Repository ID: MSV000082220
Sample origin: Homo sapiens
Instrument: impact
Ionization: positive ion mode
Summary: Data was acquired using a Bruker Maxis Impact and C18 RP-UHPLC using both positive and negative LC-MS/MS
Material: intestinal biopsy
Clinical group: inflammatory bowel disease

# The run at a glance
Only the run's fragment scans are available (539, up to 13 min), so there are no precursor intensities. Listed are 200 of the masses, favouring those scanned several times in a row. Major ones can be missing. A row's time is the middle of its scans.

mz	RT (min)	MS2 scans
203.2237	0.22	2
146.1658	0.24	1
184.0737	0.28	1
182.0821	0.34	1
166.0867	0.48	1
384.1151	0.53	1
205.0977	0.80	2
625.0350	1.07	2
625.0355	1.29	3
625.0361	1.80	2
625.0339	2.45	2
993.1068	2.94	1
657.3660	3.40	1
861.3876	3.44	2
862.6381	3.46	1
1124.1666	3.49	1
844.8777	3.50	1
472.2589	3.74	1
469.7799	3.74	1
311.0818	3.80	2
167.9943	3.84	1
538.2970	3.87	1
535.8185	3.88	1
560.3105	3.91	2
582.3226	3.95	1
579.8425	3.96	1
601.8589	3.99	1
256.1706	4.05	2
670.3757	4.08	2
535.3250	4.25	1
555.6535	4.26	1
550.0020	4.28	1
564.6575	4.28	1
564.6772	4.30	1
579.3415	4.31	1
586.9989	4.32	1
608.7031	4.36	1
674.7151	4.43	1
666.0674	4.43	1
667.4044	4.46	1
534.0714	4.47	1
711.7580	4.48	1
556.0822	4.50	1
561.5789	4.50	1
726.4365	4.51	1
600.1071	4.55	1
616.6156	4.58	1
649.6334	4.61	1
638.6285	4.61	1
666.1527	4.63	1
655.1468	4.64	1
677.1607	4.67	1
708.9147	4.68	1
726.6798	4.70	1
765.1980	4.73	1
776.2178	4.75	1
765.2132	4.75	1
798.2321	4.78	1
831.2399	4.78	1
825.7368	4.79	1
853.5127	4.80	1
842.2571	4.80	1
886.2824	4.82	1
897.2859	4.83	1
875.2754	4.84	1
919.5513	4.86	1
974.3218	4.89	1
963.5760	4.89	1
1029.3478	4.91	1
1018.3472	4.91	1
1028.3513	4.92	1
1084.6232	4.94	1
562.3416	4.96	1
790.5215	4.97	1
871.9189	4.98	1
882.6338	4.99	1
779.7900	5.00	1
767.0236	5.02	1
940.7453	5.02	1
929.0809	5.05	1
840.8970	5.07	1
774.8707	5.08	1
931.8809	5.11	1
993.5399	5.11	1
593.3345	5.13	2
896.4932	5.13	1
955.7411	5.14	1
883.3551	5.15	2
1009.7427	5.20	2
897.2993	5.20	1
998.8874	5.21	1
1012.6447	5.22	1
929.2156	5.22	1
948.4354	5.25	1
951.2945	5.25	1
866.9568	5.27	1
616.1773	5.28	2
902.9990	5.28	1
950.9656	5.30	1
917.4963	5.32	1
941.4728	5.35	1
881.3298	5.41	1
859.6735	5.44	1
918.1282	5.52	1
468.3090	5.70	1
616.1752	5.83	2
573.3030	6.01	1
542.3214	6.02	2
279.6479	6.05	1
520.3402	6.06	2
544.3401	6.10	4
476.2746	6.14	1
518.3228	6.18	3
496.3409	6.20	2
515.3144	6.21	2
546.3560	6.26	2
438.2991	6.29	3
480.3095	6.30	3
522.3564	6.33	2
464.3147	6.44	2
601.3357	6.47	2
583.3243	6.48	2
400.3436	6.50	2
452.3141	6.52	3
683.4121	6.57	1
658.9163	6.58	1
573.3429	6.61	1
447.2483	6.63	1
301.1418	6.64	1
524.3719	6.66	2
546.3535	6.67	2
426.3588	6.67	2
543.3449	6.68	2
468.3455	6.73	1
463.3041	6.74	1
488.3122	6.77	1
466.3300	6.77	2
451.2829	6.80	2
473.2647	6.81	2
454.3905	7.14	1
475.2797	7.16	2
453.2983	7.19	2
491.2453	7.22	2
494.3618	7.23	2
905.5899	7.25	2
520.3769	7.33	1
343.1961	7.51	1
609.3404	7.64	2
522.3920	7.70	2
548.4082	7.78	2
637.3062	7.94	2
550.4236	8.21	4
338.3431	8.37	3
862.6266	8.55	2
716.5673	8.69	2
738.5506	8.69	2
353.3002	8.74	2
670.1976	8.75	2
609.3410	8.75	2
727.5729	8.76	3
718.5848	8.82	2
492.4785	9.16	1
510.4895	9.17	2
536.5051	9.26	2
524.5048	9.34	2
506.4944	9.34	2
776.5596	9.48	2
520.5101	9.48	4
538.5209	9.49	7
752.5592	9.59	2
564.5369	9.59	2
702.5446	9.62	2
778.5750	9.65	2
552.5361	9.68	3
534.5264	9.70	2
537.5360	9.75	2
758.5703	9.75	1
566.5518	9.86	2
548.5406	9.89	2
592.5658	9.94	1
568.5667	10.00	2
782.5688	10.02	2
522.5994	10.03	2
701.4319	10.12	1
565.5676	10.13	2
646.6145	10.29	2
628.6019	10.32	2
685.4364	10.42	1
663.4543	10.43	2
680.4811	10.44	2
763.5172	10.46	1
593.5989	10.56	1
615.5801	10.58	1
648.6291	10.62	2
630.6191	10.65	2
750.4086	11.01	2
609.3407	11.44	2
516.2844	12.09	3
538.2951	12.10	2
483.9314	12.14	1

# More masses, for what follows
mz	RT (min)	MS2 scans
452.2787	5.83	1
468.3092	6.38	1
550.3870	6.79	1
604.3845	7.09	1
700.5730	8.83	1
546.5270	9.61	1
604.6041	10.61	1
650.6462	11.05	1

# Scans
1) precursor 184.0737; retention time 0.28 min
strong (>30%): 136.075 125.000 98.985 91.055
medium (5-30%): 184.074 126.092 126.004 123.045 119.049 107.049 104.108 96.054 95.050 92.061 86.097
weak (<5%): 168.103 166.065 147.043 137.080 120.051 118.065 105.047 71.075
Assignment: Likely Phosphocholine, C[N+](C)(C)CCOP(=O)([O-])O (C5H15NO4P, [M]+). Estimated probability 0.89.
Chance of each structure for C5H14NO4P [M]+:
Phosphocholine, C[N+](C)(C)CCOP(=O)([O-])O: 89%
other: 11%
Assigned peaks:
86.097 = C5H12N+ loss of H3PO4
98.985 = H4O4P+ loss of C5H11N
104.108 = C5H14NO+ choline
125.000 = C2H6O4P+ loss of C3H9N
184.074 = C5H15NO4P+ (precursor)

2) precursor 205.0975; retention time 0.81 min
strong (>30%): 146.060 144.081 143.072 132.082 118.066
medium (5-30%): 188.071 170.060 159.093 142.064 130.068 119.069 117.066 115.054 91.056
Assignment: C11H12N2O2, seen as [M+H]+. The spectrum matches Tryptophan, c1ccc2[nH]cc(CC(N)C(=O)O)c2c1 (MSI level 2). Stereochemistry is not determined. (Organoheterocyclic compounds / Indoles and derivatives).
Assigned peaks:
117.066 = C4H9N2O2+ loss of C7H4
118.066 = C8H8N+ (piece *c1c[nH]c2ccccc12)
132.082 = C9H10N+ (piece *Cc1c[nH]c2ccccc12)
144.081 = C10H10N+ loss of CH3NO2
146.060 = C9H8NO+ loss of C2H5NO
159.093 = C10H11N2+ tryptophan immonium
170.060 = C11H8NO+ loss of H2O + NH3
188.071 = C11H10NO2+ loss of NH3

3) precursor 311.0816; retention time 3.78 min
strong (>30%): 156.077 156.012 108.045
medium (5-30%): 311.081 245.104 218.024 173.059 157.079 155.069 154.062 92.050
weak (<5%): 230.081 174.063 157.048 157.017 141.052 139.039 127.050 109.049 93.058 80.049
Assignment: Likely Sulfadimethoxine, COc1cc(NS(=O)(=O)c2ccc(N)cc2)nc(OC)n1 (C12H14N4O4S, [M+H]+). Estimated probability 0.79. Likely class: Benzene and substituted derivatives.
Chance of each structure for C12H14N4O4S [M+H]+:
Sulfadimethoxine, COc1cc(NS(=O)(=O)c2ccc(N)cc2)nc(OC)n1: 79%
sulphamoprine, COc1cc(OC)nc(NS(=O)(=O)c2ccc(N)cc2)n1: 9%
Sulfadoxine, COc1ncnc(NS(=O)(=O)c2ccc(N)cc2)c1OC: 5%
other: 7%
Assigned peaks:
92.050 = C6H6N+ (piece *c1ccc(N)cc1)
108.045 = C6H6NO+
154.062 = C6H8N3O2+ (piece *Nc1cc(OC)nc(OC)n1)
156.012 = C6H6NO2S+ (piece *S(=O)(=O)c1ccc(N)cc1)
156.077 = C6H10N3O2+ (piece *Nc1cc(OC)nc(OC)n1)
218.024 = C6H8N3O4S+ (piece *S(=O)(=O)Nc1cc(OC)nc(OC)n1)
245.104 = C12H13N4O2+ loss of H2O2S
311.081 = C12H15N4O4S+ (precursor)

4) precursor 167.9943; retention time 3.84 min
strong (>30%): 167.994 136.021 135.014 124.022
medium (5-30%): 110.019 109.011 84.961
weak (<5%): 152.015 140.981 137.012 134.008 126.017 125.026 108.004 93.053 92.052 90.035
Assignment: [M+H]+, C7H5NS2, Sc1nc2ccccc2s1, 2-Mercaptobenzothiazole [level 2] Isomers are not excluded.
Assigned peaks:
109.011 = C6H5S+ loss of CHNS
110.019 = C6H6S+•
124.022 = C6H6NS+ loss of CS
135.014 = C7H5NS+•
167.994 = C7H6NS2+ (precursor)

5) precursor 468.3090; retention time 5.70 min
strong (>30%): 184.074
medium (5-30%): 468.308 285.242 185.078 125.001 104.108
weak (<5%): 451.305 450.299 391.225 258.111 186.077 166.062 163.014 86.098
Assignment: Level 3: LPC 14:0 | C22H46NO7P | [M+H]+.
Assigned peaks:
104.108 = C5H14NO+
125.001 = C2H6O4P+
184.074 = C5H15NO4P+
468.308 = C22H47NO7P+ (precursor)

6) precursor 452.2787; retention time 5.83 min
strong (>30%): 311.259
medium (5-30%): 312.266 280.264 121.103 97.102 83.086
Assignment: Level 3: LPE 16:1 | C21H42NO7P | [M+H]+.
Assigned peaks:
83.086 = C6H11+
97.102 = C7H13+
121.103 = C9H13+
280.264 = C18H34NO+
311.259 = C19H35O3+

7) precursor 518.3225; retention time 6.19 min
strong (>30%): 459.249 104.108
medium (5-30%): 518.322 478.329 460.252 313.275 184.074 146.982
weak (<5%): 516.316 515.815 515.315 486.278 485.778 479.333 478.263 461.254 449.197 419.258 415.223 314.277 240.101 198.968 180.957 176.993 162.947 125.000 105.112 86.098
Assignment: Tentative: LPC 16:0 (C24H50NO7P, [M+Na]+).
Assigned peaks:
86.098 = C5H12N+
104.108 = C5H14NO+
146.982 = C2H5NaO4P+
176.993 = C3H7NaO5P+
313.275 = C19H37O3+
415.223 = C19H37NaO6P+
459.249 = C21H41NaO7P+ loss of C3H9N

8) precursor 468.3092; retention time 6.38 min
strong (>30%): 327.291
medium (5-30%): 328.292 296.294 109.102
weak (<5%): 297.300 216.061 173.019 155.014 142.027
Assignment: Fragments are those of a lysophosphatidylethanolamine. Mass fits LPE 17:0, C22H46NO7P, as [M+H]+. Branching and the place of the chain on the backbone are not determined.
Assigned peaks:
109.102 = C8H13+
327.291 = C20H39O3+

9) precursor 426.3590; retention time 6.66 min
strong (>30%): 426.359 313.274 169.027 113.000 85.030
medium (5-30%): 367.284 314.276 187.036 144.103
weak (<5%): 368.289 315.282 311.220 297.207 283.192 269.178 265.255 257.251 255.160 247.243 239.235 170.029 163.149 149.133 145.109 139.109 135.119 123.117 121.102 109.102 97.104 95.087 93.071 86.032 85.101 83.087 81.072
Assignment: CAR 18:1, C25H47NO4, [M+H]+; acylcarnitine by its class-specific fragments. Double-bond position and branching are not determined.
Assigned peaks:
144.103 = C7H14NO2+
265.255 = C18H33O+
313.274 = C19H37O3+
367.284 = C22H39O4+ loss of C3H9N
426.359 = C25H48NO4+ (precursor)

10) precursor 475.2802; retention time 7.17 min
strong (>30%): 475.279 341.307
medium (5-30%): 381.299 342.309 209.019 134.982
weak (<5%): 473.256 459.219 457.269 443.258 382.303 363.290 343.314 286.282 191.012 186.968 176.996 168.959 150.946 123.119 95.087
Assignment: [M+Na]+ of C22H45O7P; a weak lead is CCCCCCCCCCCCCCCCCC(=O)OCC(O)COP(=O)(O)OC or something close to it. Estimated probability 0.60. Likely class: Glycerophospholipids.
Assigned peaks:
95.087 = C7H11+
134.982 = CH5NaO4P+
209.019 = C4H11NaO6P+
341.307 = C21H41O3+
381.299 = C21H42NaO4+ loss of CH3O3P
443.258 = C21H41NaO6P+ loss of CH4O
457.269 = C22H43NaO6P+ loss of H2O
475.279 = C22H45NaO7P+ (precursor)

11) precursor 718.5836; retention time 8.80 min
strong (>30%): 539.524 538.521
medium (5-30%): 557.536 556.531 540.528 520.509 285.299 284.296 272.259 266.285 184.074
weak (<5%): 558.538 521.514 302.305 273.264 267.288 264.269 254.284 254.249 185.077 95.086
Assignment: Likely the lipid HexCer 34:0;O3 (C40H79NO9, [M+H]+). Estimated probability 0.77.
Assigned peaks:
266.285 = C18H36N+
272.259 = C16H34NO2+
284.296 = C18H38NO+
520.509 = C34H66NO2+
538.521 = C34H68NO3+
556.531 = C34H70NO4+

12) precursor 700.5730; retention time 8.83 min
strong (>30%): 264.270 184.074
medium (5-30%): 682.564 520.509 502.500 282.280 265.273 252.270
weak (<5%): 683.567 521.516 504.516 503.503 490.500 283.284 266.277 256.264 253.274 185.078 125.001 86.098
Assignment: hexosylceramide; HexCer 18:1;O2/16:0; C40H77NO8; [M+H]+.
Assigned peaks:
252.270 = C17H34N+
264.270 = C18H34N+
282.280 = C18H36NO+
502.500 = C34H64NO+
520.509 = C34H66NO2+
682.564 = C40H76NO7+ loss of H2O

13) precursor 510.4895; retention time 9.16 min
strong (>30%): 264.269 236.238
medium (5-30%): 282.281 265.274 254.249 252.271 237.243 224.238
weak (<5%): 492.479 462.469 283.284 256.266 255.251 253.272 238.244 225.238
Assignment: Cer 32:1;O2, C32H63NO3, [M+H]+; ceramide by its class-specific fragments.
Assigned peaks:
224.238 = C15H30N+
236.238 = C16H30N+
252.271 = C17H34N+
254.249 = C16H32NO+
264.269 = C18H34N+
282.281 = C18H36NO+

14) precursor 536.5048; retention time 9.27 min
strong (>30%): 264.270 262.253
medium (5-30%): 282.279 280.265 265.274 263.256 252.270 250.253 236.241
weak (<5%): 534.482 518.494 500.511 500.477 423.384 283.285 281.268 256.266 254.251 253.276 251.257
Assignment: Level 3: Cer 34:2;O2 | C34H65NO3 | [M+H]+. Only the total of carbons and double bonds is known.
Assigned peaks:
250.253 = C17H32N+
252.270 = C17H34N+
262.253 = C18H32N+
264.270 = C18H34N+
280.265 = C18H34NO+
282.279 = C18H36NO+

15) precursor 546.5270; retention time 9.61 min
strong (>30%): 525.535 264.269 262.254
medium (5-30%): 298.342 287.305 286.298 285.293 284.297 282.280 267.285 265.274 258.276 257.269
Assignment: Level 3: Cer 36:2;O2 | C36H69NO3 | [M+H-H2O]+. Only the total of carbons and double bonds is known.
Assigned peaks:
262.254 = C18H32N+
264.269 = C18H34N+
282.280 = C18H36NO+
284.297 = C18H38NO+

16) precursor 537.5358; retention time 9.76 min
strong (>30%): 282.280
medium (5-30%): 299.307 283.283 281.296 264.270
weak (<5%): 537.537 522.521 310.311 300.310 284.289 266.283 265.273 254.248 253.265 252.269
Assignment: [M+H]+ of C34H68N2O2; a weak lead is N-[2-(hexadecanoylamino)ethyl]hexadecanamide, CCCCCCCCCCCCCCCC(=O)NCCNC(=O)CCCCCCCCCCCCCCC or something close to it. Estimated probability 0.67. Likely class: Fatty Acyls.
Assigned peaks:
264.270 = C18H34N+
281.296 = C18H37N2+
282.280 = C18H36NO+
299.307 = C18H39N2O+
537.537 = C34H69N2O2+ (precursor)

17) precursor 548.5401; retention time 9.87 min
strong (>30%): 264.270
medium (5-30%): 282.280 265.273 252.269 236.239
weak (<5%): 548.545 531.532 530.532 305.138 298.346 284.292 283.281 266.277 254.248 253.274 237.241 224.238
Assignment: Cer 18:1;O2/18:0, C36H71NO3, [M+H-H2O]+; ceramide by its class-specific fragments. Double-bond positions are not determined.
Assigned peaks:
236.239 = C16H30N+
252.269 = C17H34N+
264.270 = C18H34N+
282.280 = C18H36NO+
548.545 = C36H70NO2+ (precursor)

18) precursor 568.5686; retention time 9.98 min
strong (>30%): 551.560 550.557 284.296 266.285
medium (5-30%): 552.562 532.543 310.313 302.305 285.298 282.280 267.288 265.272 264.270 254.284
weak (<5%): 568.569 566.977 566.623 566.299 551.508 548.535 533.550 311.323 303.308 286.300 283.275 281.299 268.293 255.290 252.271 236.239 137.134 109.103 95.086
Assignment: Likely the lipid Cer 36:0;O2 (C36H73NO3, [M+H]+). Estimated probability 0.88.
Assigned peaks:
264.270 = C18H34N+
266.285 = C18H36N+
282.280 = C18H36NO+
284.296 = C18H38NO+
302.305 = C18H40NO2+
310.313 = C20H40NO+
550.557 = C36H72NO2+ loss of H2O
568.569 = C36H74NO3+ (precursor)

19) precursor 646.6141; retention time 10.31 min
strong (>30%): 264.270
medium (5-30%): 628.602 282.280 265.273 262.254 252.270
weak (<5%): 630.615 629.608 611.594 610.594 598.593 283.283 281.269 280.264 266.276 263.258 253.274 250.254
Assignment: The fragments point to ceramide: Cer 18:1;O2/24:2, C42H79NO3, [M+H]+. Double-bond positions are not determined.
Assigned peaks:
252.270 = C17H34N+
262.254 = C18H32N+
264.270 = C18H34N+
282.280 = C18H36NO+

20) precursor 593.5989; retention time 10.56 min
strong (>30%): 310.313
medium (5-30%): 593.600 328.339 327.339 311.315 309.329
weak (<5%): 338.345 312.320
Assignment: [M+H]+ of C38H76N2O2; probably CCCCCCCCCCCCCCCCCC(=O)NCCNC(=O)CCCCCCCCCCCCCCCCC or a near isomer. Estimated probability 0.75. Likely class: Fatty Acyls.
Assigned peaks:
309.329 = C20H41N2+
310.313 = C20H40NO+
327.339 = C20H43N2O+
593.600 = C38H77N2O2+ (precursor)

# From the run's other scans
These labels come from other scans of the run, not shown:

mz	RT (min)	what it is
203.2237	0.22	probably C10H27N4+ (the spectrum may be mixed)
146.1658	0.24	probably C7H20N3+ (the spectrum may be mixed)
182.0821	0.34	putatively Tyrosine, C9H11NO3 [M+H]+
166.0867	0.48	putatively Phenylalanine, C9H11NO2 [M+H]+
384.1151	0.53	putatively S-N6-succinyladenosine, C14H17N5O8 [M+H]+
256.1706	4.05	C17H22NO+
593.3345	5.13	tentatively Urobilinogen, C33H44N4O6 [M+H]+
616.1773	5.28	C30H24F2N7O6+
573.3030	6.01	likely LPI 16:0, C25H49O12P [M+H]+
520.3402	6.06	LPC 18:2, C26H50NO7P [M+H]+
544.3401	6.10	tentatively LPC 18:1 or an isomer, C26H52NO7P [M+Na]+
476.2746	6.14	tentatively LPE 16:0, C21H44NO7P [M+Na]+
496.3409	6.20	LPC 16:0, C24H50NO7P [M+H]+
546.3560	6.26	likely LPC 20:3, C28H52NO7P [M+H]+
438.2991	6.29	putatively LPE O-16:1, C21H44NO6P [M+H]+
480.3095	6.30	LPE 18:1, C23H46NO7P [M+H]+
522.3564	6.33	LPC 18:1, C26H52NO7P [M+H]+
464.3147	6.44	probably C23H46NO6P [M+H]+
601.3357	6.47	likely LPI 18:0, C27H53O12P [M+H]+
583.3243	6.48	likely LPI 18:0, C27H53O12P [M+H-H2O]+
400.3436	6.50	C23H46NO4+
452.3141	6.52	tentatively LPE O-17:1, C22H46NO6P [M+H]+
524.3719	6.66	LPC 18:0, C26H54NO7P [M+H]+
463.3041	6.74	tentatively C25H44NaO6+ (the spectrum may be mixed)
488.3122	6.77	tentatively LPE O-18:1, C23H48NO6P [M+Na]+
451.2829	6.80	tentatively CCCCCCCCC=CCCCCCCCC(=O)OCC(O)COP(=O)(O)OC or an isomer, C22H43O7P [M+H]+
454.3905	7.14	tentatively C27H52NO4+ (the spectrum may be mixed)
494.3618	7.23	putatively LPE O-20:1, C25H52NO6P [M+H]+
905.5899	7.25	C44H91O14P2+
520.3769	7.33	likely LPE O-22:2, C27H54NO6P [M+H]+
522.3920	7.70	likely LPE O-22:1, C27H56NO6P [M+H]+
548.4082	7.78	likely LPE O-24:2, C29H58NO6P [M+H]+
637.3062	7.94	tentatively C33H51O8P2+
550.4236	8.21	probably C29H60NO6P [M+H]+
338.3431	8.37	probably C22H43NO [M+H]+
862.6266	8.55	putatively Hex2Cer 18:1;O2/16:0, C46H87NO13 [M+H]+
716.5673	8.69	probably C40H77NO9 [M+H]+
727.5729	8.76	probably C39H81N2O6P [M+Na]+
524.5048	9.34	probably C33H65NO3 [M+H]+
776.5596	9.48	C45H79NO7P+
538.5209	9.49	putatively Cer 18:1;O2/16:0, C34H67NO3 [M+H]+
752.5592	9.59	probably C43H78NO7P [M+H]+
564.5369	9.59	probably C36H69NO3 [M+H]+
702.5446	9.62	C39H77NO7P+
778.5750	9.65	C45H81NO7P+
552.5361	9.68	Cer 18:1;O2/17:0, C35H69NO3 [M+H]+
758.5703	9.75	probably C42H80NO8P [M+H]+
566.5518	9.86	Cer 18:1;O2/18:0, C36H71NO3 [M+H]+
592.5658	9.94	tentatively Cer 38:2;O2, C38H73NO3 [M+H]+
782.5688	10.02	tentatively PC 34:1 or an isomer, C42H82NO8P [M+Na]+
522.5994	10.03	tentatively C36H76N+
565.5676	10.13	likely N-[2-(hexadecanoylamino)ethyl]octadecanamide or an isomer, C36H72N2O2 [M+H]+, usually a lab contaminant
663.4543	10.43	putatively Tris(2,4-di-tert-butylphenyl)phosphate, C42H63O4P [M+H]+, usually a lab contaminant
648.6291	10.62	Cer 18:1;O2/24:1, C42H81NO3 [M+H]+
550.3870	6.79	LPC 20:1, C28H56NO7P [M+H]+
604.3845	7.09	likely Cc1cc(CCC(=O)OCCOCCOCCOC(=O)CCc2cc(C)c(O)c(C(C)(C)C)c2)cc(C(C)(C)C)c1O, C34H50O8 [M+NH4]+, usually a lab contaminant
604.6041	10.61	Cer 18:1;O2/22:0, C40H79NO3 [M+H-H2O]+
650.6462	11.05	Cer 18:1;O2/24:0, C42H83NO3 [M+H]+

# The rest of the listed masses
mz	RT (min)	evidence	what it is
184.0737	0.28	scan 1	likely Phosphocholine, C5H15NO4P [M]+
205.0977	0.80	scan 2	putatively Tryptophan, C11H12N2O2 [M+H]+
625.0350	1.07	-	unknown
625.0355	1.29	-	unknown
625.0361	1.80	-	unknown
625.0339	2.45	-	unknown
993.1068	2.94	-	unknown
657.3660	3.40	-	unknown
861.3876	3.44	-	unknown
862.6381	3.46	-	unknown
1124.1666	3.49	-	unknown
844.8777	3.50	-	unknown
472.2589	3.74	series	probably an ethoxylated polymer, one of a series with steps of C2H4O
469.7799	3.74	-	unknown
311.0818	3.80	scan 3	likely Sulfadimethoxine, C12H14N4O4S [M+H]+, often an added standard
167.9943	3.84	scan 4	putatively 2-Mercaptobenzothiazole, C7H5NS2 [M+H]+, usually a lab contaminant
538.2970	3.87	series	probably an ethoxylated polymer, one of a series with steps of C2H4O
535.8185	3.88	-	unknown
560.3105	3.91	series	probably an ethoxylated polymer, one of a series with steps of C2H4O
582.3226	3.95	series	probably an ethoxylated polymer, one of a series with steps of C2H4O
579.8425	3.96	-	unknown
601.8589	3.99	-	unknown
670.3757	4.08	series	probably an ethoxylated polymer, one of a series with steps of C2H4O
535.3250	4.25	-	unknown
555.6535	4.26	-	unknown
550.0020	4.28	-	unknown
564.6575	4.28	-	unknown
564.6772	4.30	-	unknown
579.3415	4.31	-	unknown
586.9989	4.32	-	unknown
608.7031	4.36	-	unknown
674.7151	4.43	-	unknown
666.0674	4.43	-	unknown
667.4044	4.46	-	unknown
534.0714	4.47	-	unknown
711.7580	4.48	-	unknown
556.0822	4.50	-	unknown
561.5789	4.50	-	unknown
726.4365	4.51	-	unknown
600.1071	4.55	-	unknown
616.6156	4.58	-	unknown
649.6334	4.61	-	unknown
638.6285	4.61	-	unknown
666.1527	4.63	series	probably an ethoxylated polymer, one of a series with steps of C2H4O
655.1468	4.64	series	probably an ethoxylated polymer, one of a series with steps of C2H4O
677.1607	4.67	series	probably an ethoxylated polymer, one of a series with steps of C2H4O
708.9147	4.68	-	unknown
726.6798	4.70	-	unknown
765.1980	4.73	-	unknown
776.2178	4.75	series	probably an ethoxylated polymer, one of a series with steps of C2H4O
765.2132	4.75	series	probably an ethoxylated polymer, one of a series with steps of C2H4O
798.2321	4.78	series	probably an ethoxylated polymer, one of a series with steps of C2H4O
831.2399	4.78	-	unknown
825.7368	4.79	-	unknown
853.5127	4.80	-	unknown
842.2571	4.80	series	probably an ethoxylated polymer, one of a series with steps of C2H4O
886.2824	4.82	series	probably an ethoxylated polymer, one of a series with steps of C2H4O
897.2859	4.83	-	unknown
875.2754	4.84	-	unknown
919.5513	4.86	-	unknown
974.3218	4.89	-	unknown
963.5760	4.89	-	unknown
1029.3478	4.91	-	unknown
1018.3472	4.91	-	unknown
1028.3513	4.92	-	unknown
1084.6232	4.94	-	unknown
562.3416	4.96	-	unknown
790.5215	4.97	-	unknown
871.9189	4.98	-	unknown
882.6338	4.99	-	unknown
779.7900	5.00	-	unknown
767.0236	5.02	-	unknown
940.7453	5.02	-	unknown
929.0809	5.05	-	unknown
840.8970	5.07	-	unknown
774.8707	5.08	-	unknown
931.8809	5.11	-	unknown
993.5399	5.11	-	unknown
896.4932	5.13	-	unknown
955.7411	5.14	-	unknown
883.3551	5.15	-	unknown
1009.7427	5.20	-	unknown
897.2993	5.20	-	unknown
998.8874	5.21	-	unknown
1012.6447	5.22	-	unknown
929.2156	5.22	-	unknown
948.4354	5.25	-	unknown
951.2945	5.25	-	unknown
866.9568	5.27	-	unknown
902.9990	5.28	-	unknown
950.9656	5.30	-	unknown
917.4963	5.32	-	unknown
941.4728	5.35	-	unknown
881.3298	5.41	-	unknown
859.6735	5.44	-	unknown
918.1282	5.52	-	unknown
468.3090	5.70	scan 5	LPC 14:0, C22H46NO7P [M+H]+
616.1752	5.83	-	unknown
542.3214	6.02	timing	probably [M+Na]+ of the molecule that gives 520.3402 (LPC 18:2)
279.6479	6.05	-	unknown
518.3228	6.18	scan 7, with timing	probably [M+Na]+ of the molecule that gives 496.3409 (LPC 16:0)
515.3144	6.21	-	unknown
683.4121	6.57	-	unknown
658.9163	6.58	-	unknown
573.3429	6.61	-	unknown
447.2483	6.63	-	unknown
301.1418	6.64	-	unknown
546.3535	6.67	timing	probably [M+Na]+ of the molecule that gives 524.3719 (LPC 18:0)
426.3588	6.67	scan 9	CAR 18:1, C25H47NO4 [M+H]+
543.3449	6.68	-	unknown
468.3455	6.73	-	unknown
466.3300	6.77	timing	probably [M+H]+ of the molecule that gives 488.3122 (tentatively LPE O-18:1)
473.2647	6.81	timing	probably [M+Na]+ of the molecule that gives 451.2829 (tentatively CCCCCCCCC=CCCCCCCCC(=O)OCC(O)COP(=O)(O)OC or an isomer)
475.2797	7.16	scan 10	tentatively CCCCCCCCCCCCCCCCCC(=O)OCC(O)COP(=O)(O)OC or an isomer, C22H45O7P [M+Na]+
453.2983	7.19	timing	probably [M+H]+ of the molecule that gives 475.2797 (tentatively CCCCCCCCCCCCCCCCCC(=O)OCC(O)COP(=O)(O)OC or an isomer)
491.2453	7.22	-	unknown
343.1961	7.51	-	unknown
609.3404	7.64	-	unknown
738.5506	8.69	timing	probably [M+Na]+ of the molecule that gives 716.5673 (C40H77NO9)
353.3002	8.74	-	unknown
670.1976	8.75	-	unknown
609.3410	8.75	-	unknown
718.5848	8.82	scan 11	likely HexCer 34:0;O3, C40H79NO9 [M+H]+
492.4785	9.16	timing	probably [M+H-H2O]+ of the molecule that gives 510.4895 (Cer 32:1;O2)
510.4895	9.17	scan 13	Cer 32:1;O2, C32H63NO3 [M+H]+
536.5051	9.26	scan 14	Cer 34:2;O2, C34H65NO3 [M+H]+
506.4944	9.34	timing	probably [M+H-H2O]+ of the molecule that gives 524.5048 (C33H65NO3)
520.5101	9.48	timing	probably [M+H-H2O]+ of the molecule that gives 538.5209 (putatively Cer 18:1;O2/16:0)
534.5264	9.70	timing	probably [M+H-H2O]+ of the molecule that gives 552.5361 (Cer 18:1;O2/17:0)
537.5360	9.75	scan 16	tentatively N-[2-(hexadecanoylamino)ethyl]hexadecanamide or an isomer, C34H68N2O2 [M+H]+, usually a lab contaminant
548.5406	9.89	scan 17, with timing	probably [M+H-H2O]+ of the molecule that gives 566.5518 (Cer 18:1;O2/18:0)
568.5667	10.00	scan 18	likely Cer 36:0;O2, C36H73NO3 [M+H]+
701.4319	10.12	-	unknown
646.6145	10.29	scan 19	Cer 18:1;O2/24:2, C42H79NO3 [M+H]+
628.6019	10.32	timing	probably [M+H-H2O]+ of the molecule that gives 646.6145 (Cer 18:1;O2/24:2)
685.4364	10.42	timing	probably [M+Na]+ of the molecule that gives 663.4543 (putatively Tris(2,4-di-tert-butylphenyl)phosphate), usually a lab contaminant
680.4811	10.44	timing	probably [M+NH4]+ of the molecule that gives 663.4543 (putatively Tris(2,4-di-tert-butylphenyl)phosphate), usually a lab contaminant
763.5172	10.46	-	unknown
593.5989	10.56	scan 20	likely CCCCCCCCCCCCCCCCCC(=O)NCCNC(=O)CCCCCCCCCCCCCCCCC or an isomer, C38H76N2O2 [M+H]+, usually a lab contaminant
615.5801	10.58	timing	probably [M+Na]+ of the molecule that gives 593.5989 (C38H76N2O2), usually a lab contaminant
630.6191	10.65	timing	probably [M+H-H2O]+ of the molecule that gives 648.6291 (Cer 18:1;O2/24:1)
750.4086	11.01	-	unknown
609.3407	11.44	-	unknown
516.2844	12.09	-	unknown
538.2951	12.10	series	probably an ethoxylated polymer, one of a series with steps of C2H4O
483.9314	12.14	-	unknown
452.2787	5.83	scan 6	LPE 16:1, C21H42NO7P [M+H]+
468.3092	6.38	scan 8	LPE 17:0, C22H46NO7P [M+H]+
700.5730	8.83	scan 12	HexCer 18:1;O2/16:0, C40H77NO8 [M+H]+
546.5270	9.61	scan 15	Cer 36:2;O2, C36H69NO3 [M+H-H2O]+

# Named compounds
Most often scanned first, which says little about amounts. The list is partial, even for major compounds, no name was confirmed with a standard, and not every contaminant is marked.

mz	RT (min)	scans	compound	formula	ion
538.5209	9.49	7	putatively Cer 18:1;O2/16:0	C34H67NO3	[M+H]+
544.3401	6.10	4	tentatively LPC 18:1 or an isomer	C26H52NO7P	[M+Na]+
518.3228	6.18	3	LPC 16:0	C24H50NO7P	probably [M+Na]+
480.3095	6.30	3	LPE 18:1	C23H46NO7P	[M+H]+
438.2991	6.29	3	putatively LPE O-16:1	C21H44NO6P	[M+H]+
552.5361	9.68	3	Cer 18:1;O2/17:0	C35H69NO3	[M+H]+
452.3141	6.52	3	tentatively LPE O-17:1	C22H46NO6P	[M+H]+
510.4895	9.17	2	Cer 32:1;O2	C32H63NO3	[M+H]+
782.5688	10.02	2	tentatively PC 34:1 or an isomer	C42H82NO8P	[M+Na]+
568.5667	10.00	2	likely Cer 36:0;O2	C36H73NO3	[M+H]+
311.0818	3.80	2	likely Sulfadimethoxine, often an added standard	C12H14N4O4S	[M+H]+
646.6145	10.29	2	Cer 18:1;O2/24:2	C42H79NO3	[M+H]+
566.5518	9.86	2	Cer 18:1;O2/18:0	C36H71NO3	[M+H]+
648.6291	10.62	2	Cer 18:1;O2/24:1	C42H81NO3	[M+H]+
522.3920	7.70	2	likely LPE O-22:1	C27H56NO6P	[M+H]+
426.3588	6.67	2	CAR 18:1	C25H47NO4	[M+H]+
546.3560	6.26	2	likely LPC 20:3	C28H52NO7P	[M+H]+
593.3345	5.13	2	tentatively Urobilinogen	C33H44N4O6	[M+H]+
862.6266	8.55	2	putatively Hex2Cer 18:1;O2/16:0	C46H87NO13	[M+H]+
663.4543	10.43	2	putatively Tris(2,4-di-tert-butylphenyl)phosphate, usually a lab contaminant	C42H63O4P	[M+H]+
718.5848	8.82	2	likely HexCer 34:0;O3	C40H79NO9	[M+H]+
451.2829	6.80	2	tentatively CCCCCCCCC=CCCCCCCCC(=O)OCC(O)COP(=O)(O)OC or an isomer	C22H43O7P	[M+H]+
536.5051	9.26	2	Cer 34:2;O2	C34H65NO3	[M+H]+
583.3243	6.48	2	likely LPI 18:0	C27H53O12P	[M+H-H2O]+
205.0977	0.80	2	putatively Tryptophan	C11H12N2O2	[M+H]+
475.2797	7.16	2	tentatively CCCCCCCCCCCCCCCCCC(=O)OCC(O)COP(=O)(O)OC or an isomer	C22H45O7P	[M+Na]+
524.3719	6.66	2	LPC 18:0	C26H54NO7P	[M+H]+
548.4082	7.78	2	likely LPE O-24:2	C29H58NO6P	[M+H]+
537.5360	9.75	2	tentatively N-[2-(hexadecanoylamino)ethyl]hexadecanamide or an isomer, usually a lab contaminant	C34H68N2O2	[M+H]+
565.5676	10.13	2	likely N-[2-(hexadecanoylamino)ethyl]octadecanamide or an isomer, usually a lab contaminant	C36H72N2O2	[M+H]+
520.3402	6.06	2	LPC 18:2	C26H50NO7P	[M+H]+
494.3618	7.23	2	putatively LPE O-20:1	C25H52NO6P	[M+H]+
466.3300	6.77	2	tentatively LPE O-18:1	C23H48NO6P	probably [M+H]+
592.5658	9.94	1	tentatively Cer 38:2;O2	C38H73NO3	[M+H]+
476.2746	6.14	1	tentatively LPE 16:0	C21H44NO7P	[M+Na]+
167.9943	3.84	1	putatively 2-Mercaptobenzothiazole, usually a lab contaminant	C7H5NS2	[M+H]+
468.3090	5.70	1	LPC 14:0	C22H46NO7P	[M+H]+
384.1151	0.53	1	putatively S-N6-succinyladenosine	C14H17N5O8	[M+H]+
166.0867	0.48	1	putatively Phenylalanine	C9H11NO2	[M+H]+
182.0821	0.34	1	putatively Tyrosine	C9H11NO3	[M+H]+
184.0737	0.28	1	likely Phosphocholine	C5H15NO4P	[M]+
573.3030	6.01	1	likely LPI 16:0	C25H49O12P	[M+H]+
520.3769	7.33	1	likely LPE O-22:2	C27H54NO6P	[M+H]+
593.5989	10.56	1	likely CCCCCCCCCCCCCCCCCC(=O)NCCNC(=O)CCCCCCCCCCCCCCCCC or an isomer, usually a lab contaminant	C38H76N2O2	[M+H]+
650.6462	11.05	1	Cer 18:1;O2/24:0	C42H83NO3	[M+H]+
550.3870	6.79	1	LPC 20:1	C28H56NO7P	[M+H]+
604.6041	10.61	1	Cer 18:1;O2/22:0	C40H79NO3	[M+H-H2O]+
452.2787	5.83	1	LPE 16:1	C21H42NO7P	[M+H]+
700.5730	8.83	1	HexCer 18:1;O2/16:0	C40H77NO8	[M+H]+
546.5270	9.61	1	Cer 36:2;O2	C36H69NO3	[M+H-H2O]+
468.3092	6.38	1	LPE 17:0	C22H46NO7P	[M+H]+
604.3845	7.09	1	likely Cc1cc(CCC(=O)OCCOCCOCCOC(=O)CCc2cc(C)c(O)c(C(C)(C)C)c2)cc(C(C)(C)C)c1O, usually a lab contaminant	C34H50O8	[M+NH4]+